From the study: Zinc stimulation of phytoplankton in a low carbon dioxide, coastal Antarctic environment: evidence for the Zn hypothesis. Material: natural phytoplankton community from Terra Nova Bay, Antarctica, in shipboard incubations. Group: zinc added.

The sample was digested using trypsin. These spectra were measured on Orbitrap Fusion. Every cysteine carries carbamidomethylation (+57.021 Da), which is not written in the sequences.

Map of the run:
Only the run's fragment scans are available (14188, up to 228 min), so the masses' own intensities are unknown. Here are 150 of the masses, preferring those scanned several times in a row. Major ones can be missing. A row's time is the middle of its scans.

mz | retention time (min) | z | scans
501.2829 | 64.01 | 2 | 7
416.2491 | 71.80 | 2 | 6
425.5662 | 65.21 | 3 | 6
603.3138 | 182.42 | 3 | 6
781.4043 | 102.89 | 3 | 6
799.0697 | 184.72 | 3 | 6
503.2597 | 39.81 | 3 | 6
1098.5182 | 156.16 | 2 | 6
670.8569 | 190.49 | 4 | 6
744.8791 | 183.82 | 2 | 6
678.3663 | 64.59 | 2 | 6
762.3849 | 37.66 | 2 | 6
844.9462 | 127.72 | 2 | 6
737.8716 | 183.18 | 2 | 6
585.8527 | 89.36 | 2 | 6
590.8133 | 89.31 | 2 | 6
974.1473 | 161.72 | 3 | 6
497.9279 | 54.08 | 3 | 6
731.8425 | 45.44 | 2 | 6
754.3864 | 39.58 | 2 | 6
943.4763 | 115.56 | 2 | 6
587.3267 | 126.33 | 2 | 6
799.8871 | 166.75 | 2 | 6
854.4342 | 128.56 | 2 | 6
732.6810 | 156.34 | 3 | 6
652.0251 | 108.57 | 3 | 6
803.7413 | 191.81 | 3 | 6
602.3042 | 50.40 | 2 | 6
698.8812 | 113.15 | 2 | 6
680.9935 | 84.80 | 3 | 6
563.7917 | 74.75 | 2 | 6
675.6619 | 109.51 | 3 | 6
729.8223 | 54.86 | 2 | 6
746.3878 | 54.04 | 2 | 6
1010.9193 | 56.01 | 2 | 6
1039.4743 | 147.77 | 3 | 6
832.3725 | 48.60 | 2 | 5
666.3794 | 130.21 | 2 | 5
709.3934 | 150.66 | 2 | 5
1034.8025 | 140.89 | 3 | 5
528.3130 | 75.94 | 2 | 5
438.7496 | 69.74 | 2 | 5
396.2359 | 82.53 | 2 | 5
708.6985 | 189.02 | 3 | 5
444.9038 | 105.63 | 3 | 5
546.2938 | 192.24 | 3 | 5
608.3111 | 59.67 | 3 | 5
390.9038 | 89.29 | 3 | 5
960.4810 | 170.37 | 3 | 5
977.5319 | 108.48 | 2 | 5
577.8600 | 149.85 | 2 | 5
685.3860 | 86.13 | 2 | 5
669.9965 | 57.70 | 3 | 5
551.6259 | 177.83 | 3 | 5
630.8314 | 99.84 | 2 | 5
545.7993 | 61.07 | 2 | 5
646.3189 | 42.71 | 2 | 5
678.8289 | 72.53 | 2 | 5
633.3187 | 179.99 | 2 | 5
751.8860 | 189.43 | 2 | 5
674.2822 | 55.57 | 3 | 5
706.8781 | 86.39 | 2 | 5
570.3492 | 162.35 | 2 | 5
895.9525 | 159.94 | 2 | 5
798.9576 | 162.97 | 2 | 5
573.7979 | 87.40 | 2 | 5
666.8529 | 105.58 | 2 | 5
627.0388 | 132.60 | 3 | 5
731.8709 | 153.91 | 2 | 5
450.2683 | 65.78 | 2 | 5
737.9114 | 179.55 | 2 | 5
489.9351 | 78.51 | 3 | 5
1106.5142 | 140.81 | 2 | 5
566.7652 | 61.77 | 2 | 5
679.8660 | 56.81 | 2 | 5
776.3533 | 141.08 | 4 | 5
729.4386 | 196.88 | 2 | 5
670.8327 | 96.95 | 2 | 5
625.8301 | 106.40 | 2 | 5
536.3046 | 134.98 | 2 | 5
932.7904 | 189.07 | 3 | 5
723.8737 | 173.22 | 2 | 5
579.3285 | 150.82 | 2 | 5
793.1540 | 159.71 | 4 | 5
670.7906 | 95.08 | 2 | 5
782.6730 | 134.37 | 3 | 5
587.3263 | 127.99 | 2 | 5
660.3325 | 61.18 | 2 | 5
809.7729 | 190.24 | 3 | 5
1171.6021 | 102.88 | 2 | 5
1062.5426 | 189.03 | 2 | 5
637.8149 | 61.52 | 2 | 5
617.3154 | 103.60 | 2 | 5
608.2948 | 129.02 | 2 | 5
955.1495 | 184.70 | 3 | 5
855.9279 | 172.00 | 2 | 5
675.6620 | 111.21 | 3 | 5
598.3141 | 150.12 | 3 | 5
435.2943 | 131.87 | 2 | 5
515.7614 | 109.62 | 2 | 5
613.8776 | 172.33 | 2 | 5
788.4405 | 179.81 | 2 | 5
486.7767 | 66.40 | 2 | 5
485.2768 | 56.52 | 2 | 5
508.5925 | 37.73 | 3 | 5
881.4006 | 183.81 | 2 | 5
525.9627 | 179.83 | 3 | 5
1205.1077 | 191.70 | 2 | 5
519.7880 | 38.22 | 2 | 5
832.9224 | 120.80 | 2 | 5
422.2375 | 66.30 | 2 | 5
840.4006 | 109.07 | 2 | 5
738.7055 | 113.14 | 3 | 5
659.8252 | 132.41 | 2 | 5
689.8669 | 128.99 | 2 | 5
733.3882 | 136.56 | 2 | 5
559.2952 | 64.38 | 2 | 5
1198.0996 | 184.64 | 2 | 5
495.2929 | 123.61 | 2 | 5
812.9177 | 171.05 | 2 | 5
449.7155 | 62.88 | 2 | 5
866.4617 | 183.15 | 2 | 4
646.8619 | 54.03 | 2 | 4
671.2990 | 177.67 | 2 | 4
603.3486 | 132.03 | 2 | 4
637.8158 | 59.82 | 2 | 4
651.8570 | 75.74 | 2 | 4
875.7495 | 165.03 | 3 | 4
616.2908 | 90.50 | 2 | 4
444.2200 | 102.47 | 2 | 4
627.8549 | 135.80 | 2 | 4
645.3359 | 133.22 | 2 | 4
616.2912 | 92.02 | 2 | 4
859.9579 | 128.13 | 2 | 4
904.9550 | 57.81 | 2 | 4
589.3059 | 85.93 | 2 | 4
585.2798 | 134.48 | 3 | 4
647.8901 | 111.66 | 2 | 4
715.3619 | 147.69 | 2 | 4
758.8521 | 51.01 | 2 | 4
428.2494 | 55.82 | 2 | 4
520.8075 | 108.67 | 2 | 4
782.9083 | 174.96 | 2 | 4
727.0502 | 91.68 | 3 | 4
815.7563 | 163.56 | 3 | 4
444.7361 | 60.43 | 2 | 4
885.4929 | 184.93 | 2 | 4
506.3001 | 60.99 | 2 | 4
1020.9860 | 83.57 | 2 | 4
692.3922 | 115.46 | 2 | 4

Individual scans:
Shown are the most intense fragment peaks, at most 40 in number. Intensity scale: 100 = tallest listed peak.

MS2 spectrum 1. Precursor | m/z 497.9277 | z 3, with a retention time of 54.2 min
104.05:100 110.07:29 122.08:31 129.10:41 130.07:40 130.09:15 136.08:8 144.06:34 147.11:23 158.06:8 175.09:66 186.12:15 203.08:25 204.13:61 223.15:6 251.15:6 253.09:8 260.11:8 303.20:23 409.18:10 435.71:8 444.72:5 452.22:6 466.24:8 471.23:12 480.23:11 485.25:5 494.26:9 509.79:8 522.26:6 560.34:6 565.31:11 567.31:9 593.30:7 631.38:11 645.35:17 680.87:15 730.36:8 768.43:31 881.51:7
Peak assignments: 147.11 -> y1 +K, 204.13 -> y2 +G, 303.20 -> y3 +V, 560.34 -> y6 +GTV, 631.38 -> y7 +A, 768.43 -> y8 +H, 881.51 -> y9 +I, 509.79 -> y10²⁺ +H, 567.31 -> y11²⁺ +D, 645.35 -> y13²⁺ +GV, 680.87 -> y14²⁺ +A, 203.08 -> b2 +MA, 260.11 -> b3 +G, 129.10 -> y1-H2O, 130.09 -> y1-NH3, 186.12 -> y2-H2O, 175.09 -> a2, 223.15 -> int. HI-CO, 251.15 -> int. HI, 253.09 -> int. DH, 409.18 -> int. GVDH, 104.05 -> imm M, 110.07 -> imm H
Assignment: MAGVDHIHAGTVVGK [confident, 99%]

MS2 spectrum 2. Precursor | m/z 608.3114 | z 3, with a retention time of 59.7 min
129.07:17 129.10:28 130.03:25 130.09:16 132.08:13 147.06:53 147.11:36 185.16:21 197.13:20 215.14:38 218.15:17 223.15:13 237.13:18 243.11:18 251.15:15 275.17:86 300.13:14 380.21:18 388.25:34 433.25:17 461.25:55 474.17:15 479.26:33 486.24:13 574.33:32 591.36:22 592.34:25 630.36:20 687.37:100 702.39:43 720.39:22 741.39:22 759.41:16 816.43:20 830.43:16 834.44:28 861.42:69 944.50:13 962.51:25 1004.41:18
Peak assignments: 147.11 -> y1 +K, 218.15 -> y2 +A, 275.17 -> y3 +G, 388.25 -> y4 +I, 630.36 -> y6 +NQ, 687.37 -> y7 +G, 479.26 -> b4, 592.34 -> b5 +L, 720.39 -> b6 +Q, 129.10 -> y1-H2O, 130.09 -> y1-NH3, 461.25 -> b4-H2O, 574.33 -> b5-H2O, 702.39 -> b6-H2O, 215.14 -> a2, 129.07 -> int. AG, 223.15 -> int. HL-CO, 237.13 -> int. VH, 243.11 -> int. NQ, 251.15 -> int. HL, 300.13 -> int. GNQ
Assignment: EIVHLQAGQCGNQIGAK [leaning, 70%]; alternatively EIVHIQAGQCGNQIGAK [doubtful, 30%]
I/L variants: identical fragment masses.

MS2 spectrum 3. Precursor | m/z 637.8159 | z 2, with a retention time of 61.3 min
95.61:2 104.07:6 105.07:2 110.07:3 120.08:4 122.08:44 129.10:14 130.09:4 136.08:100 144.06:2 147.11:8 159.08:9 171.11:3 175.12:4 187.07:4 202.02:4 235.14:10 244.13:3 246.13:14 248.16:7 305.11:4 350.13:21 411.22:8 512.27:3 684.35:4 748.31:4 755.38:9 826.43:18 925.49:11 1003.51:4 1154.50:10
Peak assignments: 147.11 -> y1 +K, 248.16 -> y2 +T, 411.22 -> y3 +Y, 512.27 -> y4 +T, 684.35 -> y6 +TA, 755.38 -> y7 +A, 826.43 -> y8 +A, 925.49 -> y9 +V, 187.07 -> b2 +DA, 350.13 -> b3 +Y, 129.10 -> y1-H2O, 130.09 -> y1-NH3, 159.08 -> a2, 171.11 -> int. VA, 244.13 -> int. AAT, 136.08 -> imm Y
Assignment: DAYVAATATYTK [confident, 99%]

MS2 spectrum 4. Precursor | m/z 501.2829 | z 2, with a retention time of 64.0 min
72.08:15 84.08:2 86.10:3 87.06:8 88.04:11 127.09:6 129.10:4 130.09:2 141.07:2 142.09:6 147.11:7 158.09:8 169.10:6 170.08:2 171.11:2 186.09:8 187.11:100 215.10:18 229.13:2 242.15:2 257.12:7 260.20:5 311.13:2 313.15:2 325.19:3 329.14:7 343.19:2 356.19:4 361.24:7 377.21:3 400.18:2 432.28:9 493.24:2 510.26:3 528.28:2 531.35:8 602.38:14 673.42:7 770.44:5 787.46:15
Peak assignments: 147.11 -> y1 +K, 260.20 -> y2 +I, 361.24 -> y3 +T, 432.28 -> y4 +A, 531.35 -> y5 +V, 602.38 -> y6 +A, 673.42 -> y7 +A, 787.46 -> y8 +N, 215.10 -> b2 +DV, 329.14 -> b3 +N, 400.18 -> b4 +A, 129.10 -> y1-H2O, 130.09 -> y1-NH3, 770.44 -> y8-NH3, 311.13 -> b3-H2O, 88.04 -> a1, 187.11 -> a2, 158.09 -> int. NA-CO, 171.11 -> int. AV, 186.09 -> int. NA, 242.15 -> int. AAV, 257.12 -> int. NAA, 343.19 -> int. AVAT, 356.19 -> int. VNAA, 72.08 -> imm V, 84.08 -> imm K-NH3, 86.10 -> imm L/I, 87.06 -> imm N
Assignment: DVNAAVATIK [confident, 99%]

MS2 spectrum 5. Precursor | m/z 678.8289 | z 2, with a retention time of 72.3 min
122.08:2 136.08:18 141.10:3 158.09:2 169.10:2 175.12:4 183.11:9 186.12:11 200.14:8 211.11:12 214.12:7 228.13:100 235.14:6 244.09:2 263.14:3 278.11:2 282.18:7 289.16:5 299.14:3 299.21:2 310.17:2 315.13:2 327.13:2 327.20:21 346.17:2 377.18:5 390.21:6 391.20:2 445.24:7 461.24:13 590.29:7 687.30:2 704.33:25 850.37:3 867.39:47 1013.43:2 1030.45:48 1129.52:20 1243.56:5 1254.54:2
Peak assignments: 175.12 -> y1 +R, 289.16 -> y3 +GG, 390.21 -> y4 +T, 461.24 -> y5 +A, 590.29 -> y6 +E, 704.33 -> y7 +N, 867.39 -> y8 +Y, 1030.45 -> y9 +Y, 1129.52 -> y10 +V, 1243.56 -> y11 +N, 228.13 -> b2 +IN, 327.20 -> b3 +V, 158.09 -> y1-NH3, 687.30 -> y7-NH3, 850.37 -> y8-NH3, 1013.43 -> y9-NH3, 211.11 -> b2-NH3, 310.17 -> b3-NH3, 200.14 -> a2, 299.21 -> a3, 186.12 -> int. NV-CO, 214.12 -> int. NV, 235.14 -> int. VY-CO, 244.09 -> int. NE, 263.14 -> int. VY, 278.11 -> int. YN, 299.14 -> int. YY-CO, 315.13 -> int. NEA, 327.13 -> int. YY, 377.18 -> int. NVY, 136.08 -> imm Y
Assignment: INVYYNEATGGR [confident, 99%]

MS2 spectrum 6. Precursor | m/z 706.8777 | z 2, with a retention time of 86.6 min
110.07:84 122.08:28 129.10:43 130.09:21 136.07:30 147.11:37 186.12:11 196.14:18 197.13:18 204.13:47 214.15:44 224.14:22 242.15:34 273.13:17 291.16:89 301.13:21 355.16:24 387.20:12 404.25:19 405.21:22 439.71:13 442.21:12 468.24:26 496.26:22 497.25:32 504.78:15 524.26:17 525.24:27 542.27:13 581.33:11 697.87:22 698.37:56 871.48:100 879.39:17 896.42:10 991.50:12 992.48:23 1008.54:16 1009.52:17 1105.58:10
Peak assignments: 147.11 -> y1 +K, 204.13 -> y2 +G, 291.16 -> y3 +S, 404.25 -> y4 +I, 871.48 -> y8, 1008.54 -> y9 +H, 504.78 -> y9²⁺, 242.15 -> b2 +QL, 405.21 -> b3 +Y, 542.27 -> b4 +H, 896.42 -> b7 +PEQ, 129.10 -> y1-H2O, 130.09 -> y1-NH3, 186.12 -> y2-H2O, 496.26 -> y9-NH3²⁺, 224.14 -> b2-H2O, 387.20 -> b3-H2O, 524.26 -> b4-H2O, 525.24 -> b4-NH3, 879.39 -> b7-NH3, 439.71 -> b7-H2O²⁺, 991.50 -> b8-H2O, 992.48 -> b8-NH3, 214.15 -> a2, 697.87 -> prec-H2O²⁺, 698.37 -> prec-NH3²⁺, 273.13 -> int. YH-CO, 301.13 -> int. YH, 355.16 -> int. PEQ, 468.24 -> int. PEQL, 581.33 -> int. PEQLI, 110.07 -> imm H, 136.07 -> imm Y
Assignment: QLYHPEQLISGK [tentative, 50%]; alternatively QLYHPEQIISGK [tentative, 50%]
I/L variants: identical fragment masses.

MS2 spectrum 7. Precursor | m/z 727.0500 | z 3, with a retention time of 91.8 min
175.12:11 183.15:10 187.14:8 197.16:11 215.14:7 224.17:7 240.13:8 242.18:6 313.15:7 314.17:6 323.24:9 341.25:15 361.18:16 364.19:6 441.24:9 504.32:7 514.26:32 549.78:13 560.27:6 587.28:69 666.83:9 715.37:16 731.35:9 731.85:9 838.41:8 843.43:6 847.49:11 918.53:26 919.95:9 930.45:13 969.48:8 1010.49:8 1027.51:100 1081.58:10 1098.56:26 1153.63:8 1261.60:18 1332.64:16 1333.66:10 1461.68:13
Peak assignments: 175.12 -> y1 +R, 361.18 -> y3 +GE, 587.28 -> y5 +PE, 715.37 -> y6 +K, 843.43 -> y7 +Q, 930.45 -> y8 +S, 1027.51 -> y9 +P, 514.26 -> y9²⁺, 1098.56 -> y10 +A, 549.78 -> y10²⁺, 1261.60 -> y11 +Y, 1332.64 -> y12 +A, 666.83 -> y12²⁺, 1461.68 -> y13 +E, 731.35 -> y13²⁺, 838.41 -> y15²⁺ +TI, 919.95 -> y16²⁺ +Y, 969.48 -> y17²⁺ +V, 242.18 -> b2 +KL, 341.25 -> b3 +V, 504.32 -> b4 +Y, 847.49 -> b7 +TIE, 918.53 -> b8 +A, 1081.58 -> b9 +Y, 1010.49 -> y9-NH3, 224.17 -> b2-H2O, 323.24 -> b3-H2O, 187.14 -> int. TI-CO, 215.14 -> int. TI, 313.15 -> int. PSQ, 314.17 -> int. IEA, 364.19 -> int. VYT, 441.24 -> int. PSQK, 731.85 -> y13²⁺ isotope
Assignment: KLVYTIEAYAPSQKPEGER [confident, 99%]

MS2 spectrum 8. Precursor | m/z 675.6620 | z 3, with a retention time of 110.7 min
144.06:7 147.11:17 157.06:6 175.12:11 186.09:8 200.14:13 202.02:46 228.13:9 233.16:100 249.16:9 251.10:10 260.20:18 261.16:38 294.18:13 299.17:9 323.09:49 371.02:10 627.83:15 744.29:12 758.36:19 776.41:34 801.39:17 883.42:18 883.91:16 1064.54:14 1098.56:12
Peak assignments: 147.11 -> y1 +K, 260.20 -> y2 +I, 776.41 -> y8, 1098.56 -> y11 +NHA, 627.83 -> y13²⁺ +GV, 801.39 -> y16²⁺ +SME, 261.16 -> b2 +FL, 233.16 -> a2, 251.10 -> int. YS
Assignment: FLYSMEGVNHAAATSGEIK [fairly confident, 90%]

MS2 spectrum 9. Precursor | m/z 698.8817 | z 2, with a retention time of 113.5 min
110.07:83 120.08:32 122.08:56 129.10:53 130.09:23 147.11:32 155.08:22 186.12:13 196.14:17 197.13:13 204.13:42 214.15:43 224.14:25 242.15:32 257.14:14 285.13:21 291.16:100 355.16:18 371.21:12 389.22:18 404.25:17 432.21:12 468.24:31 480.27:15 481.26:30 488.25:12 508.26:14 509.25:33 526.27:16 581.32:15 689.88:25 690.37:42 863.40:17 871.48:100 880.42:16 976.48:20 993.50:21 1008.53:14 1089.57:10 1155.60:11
Peak assignments: 147.11 -> y1 +K, 204.13 -> y2 +G, 291.16 -> y3 +S, 404.25 -> y4 +I, 871.48 -> y8, 1008.53 -> y9 +H, 1155.60 -> y10 +F, 242.15 -> b2 +QL, 389.22 -> b3 +F, 526.27 -> b4 +H, 880.42 -> b7 +PEQ, 993.50 -> b8 +L, 129.10 -> y1-H2O, 130.09 -> y1-NH3, 186.12 -> y2-H2O, 224.14 -> b2-H2O, 371.21 -> b3-H2O, 508.26 -> b4-H2O, 509.25 -> b4-NH3, 863.40 -> b7-NH3, 976.48 -> b8-NH3, 488.25 -> b8-H2O²⁺, 1089.57 -> b9-NH3, 214.15 -> a2, 689.88 -> prec-H2O²⁺, 690.37 -> prec-NH3²⁺, 257.14 -> int. FH-CO, 285.13 -> int. FH, 355.16 -> int. PEQ, 468.24 -> int. PEQL, 581.32 -> int. PEQLI, 110.07 -> imm H, 120.08 -> imm F
Assignment: QLFHPEQLISGK [confident, 99%]

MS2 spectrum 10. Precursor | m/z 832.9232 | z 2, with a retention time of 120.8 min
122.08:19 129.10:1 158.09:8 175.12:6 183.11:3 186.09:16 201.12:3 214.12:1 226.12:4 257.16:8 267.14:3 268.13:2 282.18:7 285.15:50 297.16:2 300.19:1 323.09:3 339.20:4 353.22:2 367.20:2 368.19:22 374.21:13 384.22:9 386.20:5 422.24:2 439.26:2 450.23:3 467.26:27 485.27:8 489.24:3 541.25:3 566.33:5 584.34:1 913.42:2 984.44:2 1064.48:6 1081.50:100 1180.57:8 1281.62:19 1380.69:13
Peak assignments: 175.12 -> y1 +R, 374.21 -> y3 +AQ, 489.24 -> y4 +D, 913.42 -> y7 +YFN, 984.44 -> y8 +A, 1081.50 -> y9 +P, 541.25 -> y9²⁺, 1180.57 -> y10 +V, 1281.62 -> y11 +T, 1380.69 -> y12 +V, 186.09 -> b2 +NA, 285.15 -> b3 +V, 384.22 -> b4 +V, 485.27 -> b5 +T, 584.34 -> b6 +V, 1064.48 -> y9-NH3, 267.14 -> b3-H2O, 268.13 -> b3-NH3, 367.20 -> b4-NH3, 467.26 -> b5-H2O, 566.33 -> b6-H2O, 158.09 -> a2, 257.16 -> a3, 183.11 -> int. VT-H2O, 201.12 -> int. VT, 282.18 -> int. VVT-H2O, 300.19 -> int. VVT
Assignment: NAVVTVPAYFNDAQR [confident, 99%]

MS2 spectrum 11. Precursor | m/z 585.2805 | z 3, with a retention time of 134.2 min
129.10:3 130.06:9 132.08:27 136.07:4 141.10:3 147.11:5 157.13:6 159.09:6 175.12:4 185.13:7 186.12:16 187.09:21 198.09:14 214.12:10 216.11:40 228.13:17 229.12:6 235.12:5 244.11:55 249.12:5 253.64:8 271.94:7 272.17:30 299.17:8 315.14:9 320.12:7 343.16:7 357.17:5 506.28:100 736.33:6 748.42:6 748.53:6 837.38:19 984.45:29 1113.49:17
Peak assignments: 175.12 -> y1 +R, 272.17 -> y2 +P, 506.28 -> y4 +PH, 253.64 -> y4²⁺, 736.33 -> y6 +DD, 837.38 -> y7 +T, 984.45 -> y8 +F, 1113.49 -> y9 +E, 244.11 -> b2 +GW, 315.14 -> b3 +A, 216.11 -> a2, 157.13 -> int. AL-CO, 185.13 -> int. AL, 186.12 -> int. NV-CO, 214.12 -> int. NV, 228.13 -> int. LN, 229.12 -> int. VE, 235.12 -> int. PH, 249.12 -> int. FT, 299.17 -> int. ALN, 343.16 -> int. NVE, 159.09 -> imm W
Assignment: GWALNVEFTDDPHPR [confident, 99%]

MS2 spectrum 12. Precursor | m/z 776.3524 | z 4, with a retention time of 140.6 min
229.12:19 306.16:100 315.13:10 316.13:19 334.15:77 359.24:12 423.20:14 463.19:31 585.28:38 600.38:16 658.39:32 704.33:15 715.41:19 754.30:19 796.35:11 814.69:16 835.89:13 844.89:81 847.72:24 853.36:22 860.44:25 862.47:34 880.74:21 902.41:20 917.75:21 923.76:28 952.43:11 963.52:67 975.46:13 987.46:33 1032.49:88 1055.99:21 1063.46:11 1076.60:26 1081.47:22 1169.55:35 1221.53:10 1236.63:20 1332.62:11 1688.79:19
Peak assignments: 658.39 -> y5, 860.44 -> y7 +SD, 975.46 -> y8 +D, 1032.49 -> y9 +G, 1169.55 -> y10 +H, 585.28 -> y10²⁺, 1332.62 -> y11 +Y, 1688.79 -> y15, 844.89 -> y15²⁺, 902.41 -> y16²⁺ +D, 987.46 -> y18²⁺ +GI, 1055.99 -> y19²⁺ +H, 704.33 -> y19³⁺, 1221.53 -> y22²⁺ +SDE, 814.69 -> y22³⁺, 847.72 -> y23³⁺ +V, 880.74 -> y24³⁺ +V, 923.76 -> y25³⁺ +E, 334.15 -> b2 +FW, 463.19 -> b3 +E, 835.89 -> y15-H2O²⁺, 306.16 -> a2, 229.12 -> int. EV, 316.13 -> int. WE, 423.20 -> int. HGID
Assignment: FWEVVSDEHGIDPTGTYHGDSDLQLER [confident, 99%]

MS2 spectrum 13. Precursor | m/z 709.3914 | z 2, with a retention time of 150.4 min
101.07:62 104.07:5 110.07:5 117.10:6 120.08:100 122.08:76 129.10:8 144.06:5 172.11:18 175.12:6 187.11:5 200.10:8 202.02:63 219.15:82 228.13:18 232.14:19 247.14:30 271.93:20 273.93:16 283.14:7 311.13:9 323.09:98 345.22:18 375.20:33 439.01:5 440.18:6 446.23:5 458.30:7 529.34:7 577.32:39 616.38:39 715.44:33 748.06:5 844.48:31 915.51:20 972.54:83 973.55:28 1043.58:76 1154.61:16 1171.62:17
Peak assignments: 175.12 -> y1 +R, 232.14 -> y2 +G, 345.22 -> y3 +L, 458.30 -> y4 +L, 529.34 -> y5 +A, 616.38 -> y6 +S, 715.44 -> y7 +V, 844.48 -> y8 +E, 915.51 -> y9 +A, 972.54 -> y10 +G, 1043.58 -> y11 +A, 1171.62 -> y12 +Q, 247.14 -> b2 +FV, 375.20 -> b3 +Q, 446.23 -> b4 +A, 1154.61 -> y12-NH3, 577.32 -> y12-H2O²⁺, 219.15 -> a2, 172.11 -> int. QA-CO, 187.11 -> int. VS, 200.10 -> int. QA, 228.13 -> int. VQ, 101.07 -> imm Q, 120.08 -> imm F
Assignment: FVQAGAEVSALLGR [confident, 99%]

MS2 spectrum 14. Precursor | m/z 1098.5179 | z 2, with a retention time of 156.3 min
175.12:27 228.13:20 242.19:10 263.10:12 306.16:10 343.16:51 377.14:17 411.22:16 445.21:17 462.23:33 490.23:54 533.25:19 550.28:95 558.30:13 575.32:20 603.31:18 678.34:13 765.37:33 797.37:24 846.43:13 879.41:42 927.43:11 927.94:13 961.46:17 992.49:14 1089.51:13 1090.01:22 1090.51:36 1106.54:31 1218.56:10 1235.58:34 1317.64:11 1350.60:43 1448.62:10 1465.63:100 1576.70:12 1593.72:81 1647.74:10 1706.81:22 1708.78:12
Peak assignments: 175.12 -> y1 +R, 306.16 -> y2 +M, 550.28 -> y4 +PF, 678.34 -> y5 +Q, 765.37 -> y6 +S, 879.41 -> y7 +N, 992.49 -> y8 +I, 1106.54 -> y9 +N, 1235.58 -> y10 +E, 1350.60 -> y11 +D, 1465.63 -> y12 +D, 1593.72 -> y13 +K, 797.37 -> y13²⁺, 1706.81 -> y14 +L, 228.13 -> b3 +GGL, 343.16 -> b4 +D, 490.23 -> b5 +F, 603.31 -> b6 +L, 846.43 -> b8 +KD, 961.46 -> b9 +D, 1090.51 -> b10 +E, 533.25 -> y4-NH3, 1218.56 -> y10-NH3, 1576.70 -> y13-NH3, 462.23 -> a5, 575.32 -> a6, 1089.51 -> prec-H2O²⁺, 1090.01 -> prec-NH3²⁺, 242.19 -> int. LK, 263.10 -> int. DF
Assignment: GGLDFLKDDENINSQPFMR [confident, 99%]

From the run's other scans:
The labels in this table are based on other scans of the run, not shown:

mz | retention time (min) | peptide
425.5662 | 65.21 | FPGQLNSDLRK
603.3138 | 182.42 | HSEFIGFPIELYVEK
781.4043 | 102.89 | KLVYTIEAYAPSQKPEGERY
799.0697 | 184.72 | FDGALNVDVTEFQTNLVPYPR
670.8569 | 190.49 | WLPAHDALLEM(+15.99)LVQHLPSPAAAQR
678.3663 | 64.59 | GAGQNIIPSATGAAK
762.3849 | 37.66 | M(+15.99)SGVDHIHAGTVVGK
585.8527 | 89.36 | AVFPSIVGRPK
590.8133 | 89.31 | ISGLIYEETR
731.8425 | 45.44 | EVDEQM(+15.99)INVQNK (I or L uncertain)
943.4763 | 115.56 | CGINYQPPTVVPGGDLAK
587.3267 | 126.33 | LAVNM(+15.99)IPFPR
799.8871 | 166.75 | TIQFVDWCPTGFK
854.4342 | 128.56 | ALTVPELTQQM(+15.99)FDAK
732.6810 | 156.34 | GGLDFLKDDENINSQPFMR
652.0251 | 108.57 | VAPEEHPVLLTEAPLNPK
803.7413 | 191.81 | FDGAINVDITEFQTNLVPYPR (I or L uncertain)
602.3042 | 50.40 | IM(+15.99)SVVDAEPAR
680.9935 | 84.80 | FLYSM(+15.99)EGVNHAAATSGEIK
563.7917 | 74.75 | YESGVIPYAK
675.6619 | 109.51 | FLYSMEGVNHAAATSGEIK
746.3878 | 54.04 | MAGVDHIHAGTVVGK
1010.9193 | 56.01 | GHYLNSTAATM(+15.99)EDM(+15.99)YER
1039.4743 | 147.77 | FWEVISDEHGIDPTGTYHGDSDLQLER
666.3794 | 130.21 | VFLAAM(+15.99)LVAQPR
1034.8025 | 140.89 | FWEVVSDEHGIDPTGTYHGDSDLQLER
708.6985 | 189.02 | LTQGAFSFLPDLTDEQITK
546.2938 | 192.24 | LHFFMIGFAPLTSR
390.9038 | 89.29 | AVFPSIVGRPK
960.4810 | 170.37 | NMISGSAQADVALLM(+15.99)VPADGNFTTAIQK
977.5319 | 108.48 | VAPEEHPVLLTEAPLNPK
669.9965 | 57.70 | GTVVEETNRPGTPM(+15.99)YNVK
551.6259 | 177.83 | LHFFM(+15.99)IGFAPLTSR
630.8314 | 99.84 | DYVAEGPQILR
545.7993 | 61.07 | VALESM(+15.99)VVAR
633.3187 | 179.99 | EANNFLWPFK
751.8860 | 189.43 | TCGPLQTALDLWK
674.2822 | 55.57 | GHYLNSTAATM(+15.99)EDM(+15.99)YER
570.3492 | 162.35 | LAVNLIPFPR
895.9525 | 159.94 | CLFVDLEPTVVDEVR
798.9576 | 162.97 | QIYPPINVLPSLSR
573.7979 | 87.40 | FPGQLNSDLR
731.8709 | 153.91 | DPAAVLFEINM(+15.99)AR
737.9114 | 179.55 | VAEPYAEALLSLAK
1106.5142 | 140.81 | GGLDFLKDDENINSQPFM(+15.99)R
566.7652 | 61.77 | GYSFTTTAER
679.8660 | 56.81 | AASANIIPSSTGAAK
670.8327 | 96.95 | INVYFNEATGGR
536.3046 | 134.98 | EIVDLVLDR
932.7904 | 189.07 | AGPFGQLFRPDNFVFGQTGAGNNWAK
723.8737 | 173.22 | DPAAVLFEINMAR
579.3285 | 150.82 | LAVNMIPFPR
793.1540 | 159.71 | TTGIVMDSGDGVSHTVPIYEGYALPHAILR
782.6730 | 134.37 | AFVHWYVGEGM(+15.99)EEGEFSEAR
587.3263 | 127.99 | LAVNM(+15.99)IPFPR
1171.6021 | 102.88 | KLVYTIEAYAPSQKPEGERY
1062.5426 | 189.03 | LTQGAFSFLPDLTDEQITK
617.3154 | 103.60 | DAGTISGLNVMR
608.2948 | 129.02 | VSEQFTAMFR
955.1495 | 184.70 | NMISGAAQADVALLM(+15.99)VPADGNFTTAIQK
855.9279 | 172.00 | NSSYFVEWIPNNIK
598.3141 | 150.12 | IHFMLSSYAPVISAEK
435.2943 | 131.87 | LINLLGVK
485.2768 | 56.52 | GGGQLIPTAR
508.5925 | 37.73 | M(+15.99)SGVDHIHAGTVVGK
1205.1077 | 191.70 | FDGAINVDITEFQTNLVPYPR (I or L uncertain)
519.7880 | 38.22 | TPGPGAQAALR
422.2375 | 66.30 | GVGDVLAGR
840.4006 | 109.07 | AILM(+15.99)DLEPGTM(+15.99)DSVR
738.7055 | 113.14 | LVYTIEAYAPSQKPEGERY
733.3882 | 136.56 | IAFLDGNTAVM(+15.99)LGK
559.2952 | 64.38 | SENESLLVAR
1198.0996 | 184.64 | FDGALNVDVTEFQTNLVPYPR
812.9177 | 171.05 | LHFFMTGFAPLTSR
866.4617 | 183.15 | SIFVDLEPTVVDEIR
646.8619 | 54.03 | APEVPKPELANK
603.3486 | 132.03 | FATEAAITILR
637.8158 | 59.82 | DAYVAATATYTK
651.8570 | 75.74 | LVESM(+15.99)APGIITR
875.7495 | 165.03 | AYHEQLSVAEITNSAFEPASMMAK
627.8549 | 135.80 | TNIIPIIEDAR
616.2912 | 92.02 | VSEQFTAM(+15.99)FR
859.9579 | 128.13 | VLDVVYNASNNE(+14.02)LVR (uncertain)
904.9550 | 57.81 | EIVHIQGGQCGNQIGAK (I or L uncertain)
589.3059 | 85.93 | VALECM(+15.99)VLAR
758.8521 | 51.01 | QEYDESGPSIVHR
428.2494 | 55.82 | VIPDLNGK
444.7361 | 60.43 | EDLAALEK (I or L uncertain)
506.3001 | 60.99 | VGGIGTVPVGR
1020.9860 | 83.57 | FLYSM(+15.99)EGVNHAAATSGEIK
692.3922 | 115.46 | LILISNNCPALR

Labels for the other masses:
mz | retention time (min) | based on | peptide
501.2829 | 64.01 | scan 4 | DVNAAVATIK
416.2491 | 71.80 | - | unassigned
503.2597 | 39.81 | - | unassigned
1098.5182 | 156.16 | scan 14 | GGLDFLKDDENINSQPFMR
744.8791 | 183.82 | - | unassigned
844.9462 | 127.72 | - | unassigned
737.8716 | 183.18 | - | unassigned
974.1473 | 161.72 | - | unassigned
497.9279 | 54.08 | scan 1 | MAGVDHIHAGTVVGK
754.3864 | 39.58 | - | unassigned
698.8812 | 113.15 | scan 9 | QLFHPEQLISGK
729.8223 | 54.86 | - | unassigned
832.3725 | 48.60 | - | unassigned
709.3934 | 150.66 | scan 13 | FVQAGAEVSALLGR
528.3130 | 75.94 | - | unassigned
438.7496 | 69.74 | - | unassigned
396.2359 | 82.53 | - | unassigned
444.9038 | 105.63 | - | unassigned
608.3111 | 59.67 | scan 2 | EIVHLQAGQCGNQIGAK (I or L uncertain)
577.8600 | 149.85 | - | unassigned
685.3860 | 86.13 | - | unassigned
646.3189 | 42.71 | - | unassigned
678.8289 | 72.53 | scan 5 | INVYYNEATGGR
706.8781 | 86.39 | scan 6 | QLYHPEQLISGK (I or L uncertain)
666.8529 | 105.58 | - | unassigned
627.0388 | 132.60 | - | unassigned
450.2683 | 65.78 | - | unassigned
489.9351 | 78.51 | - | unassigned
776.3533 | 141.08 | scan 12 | FWEVVSDEHGIDPTGTYHGDSDLQLER
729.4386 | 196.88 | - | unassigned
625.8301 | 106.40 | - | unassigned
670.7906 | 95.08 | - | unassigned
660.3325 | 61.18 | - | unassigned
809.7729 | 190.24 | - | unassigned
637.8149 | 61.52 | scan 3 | DAYVAATATYTK
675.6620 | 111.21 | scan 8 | FLYSMEGVNHAAATSGEIK
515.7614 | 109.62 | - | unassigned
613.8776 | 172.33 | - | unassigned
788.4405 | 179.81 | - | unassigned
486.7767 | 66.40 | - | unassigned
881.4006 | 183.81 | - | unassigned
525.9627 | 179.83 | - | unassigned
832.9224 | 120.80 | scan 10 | NAVVTVPAYFNDAQR
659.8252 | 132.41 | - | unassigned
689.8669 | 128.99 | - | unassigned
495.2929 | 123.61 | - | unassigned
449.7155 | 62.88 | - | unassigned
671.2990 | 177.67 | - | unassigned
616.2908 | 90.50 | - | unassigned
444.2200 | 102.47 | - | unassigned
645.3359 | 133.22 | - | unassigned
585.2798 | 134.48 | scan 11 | GWALNVEFTDDPHPR
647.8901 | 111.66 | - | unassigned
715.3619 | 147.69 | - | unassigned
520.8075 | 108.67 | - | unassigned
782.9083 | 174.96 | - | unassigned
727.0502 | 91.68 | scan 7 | KLVYTIEAYAPSQKPEGER
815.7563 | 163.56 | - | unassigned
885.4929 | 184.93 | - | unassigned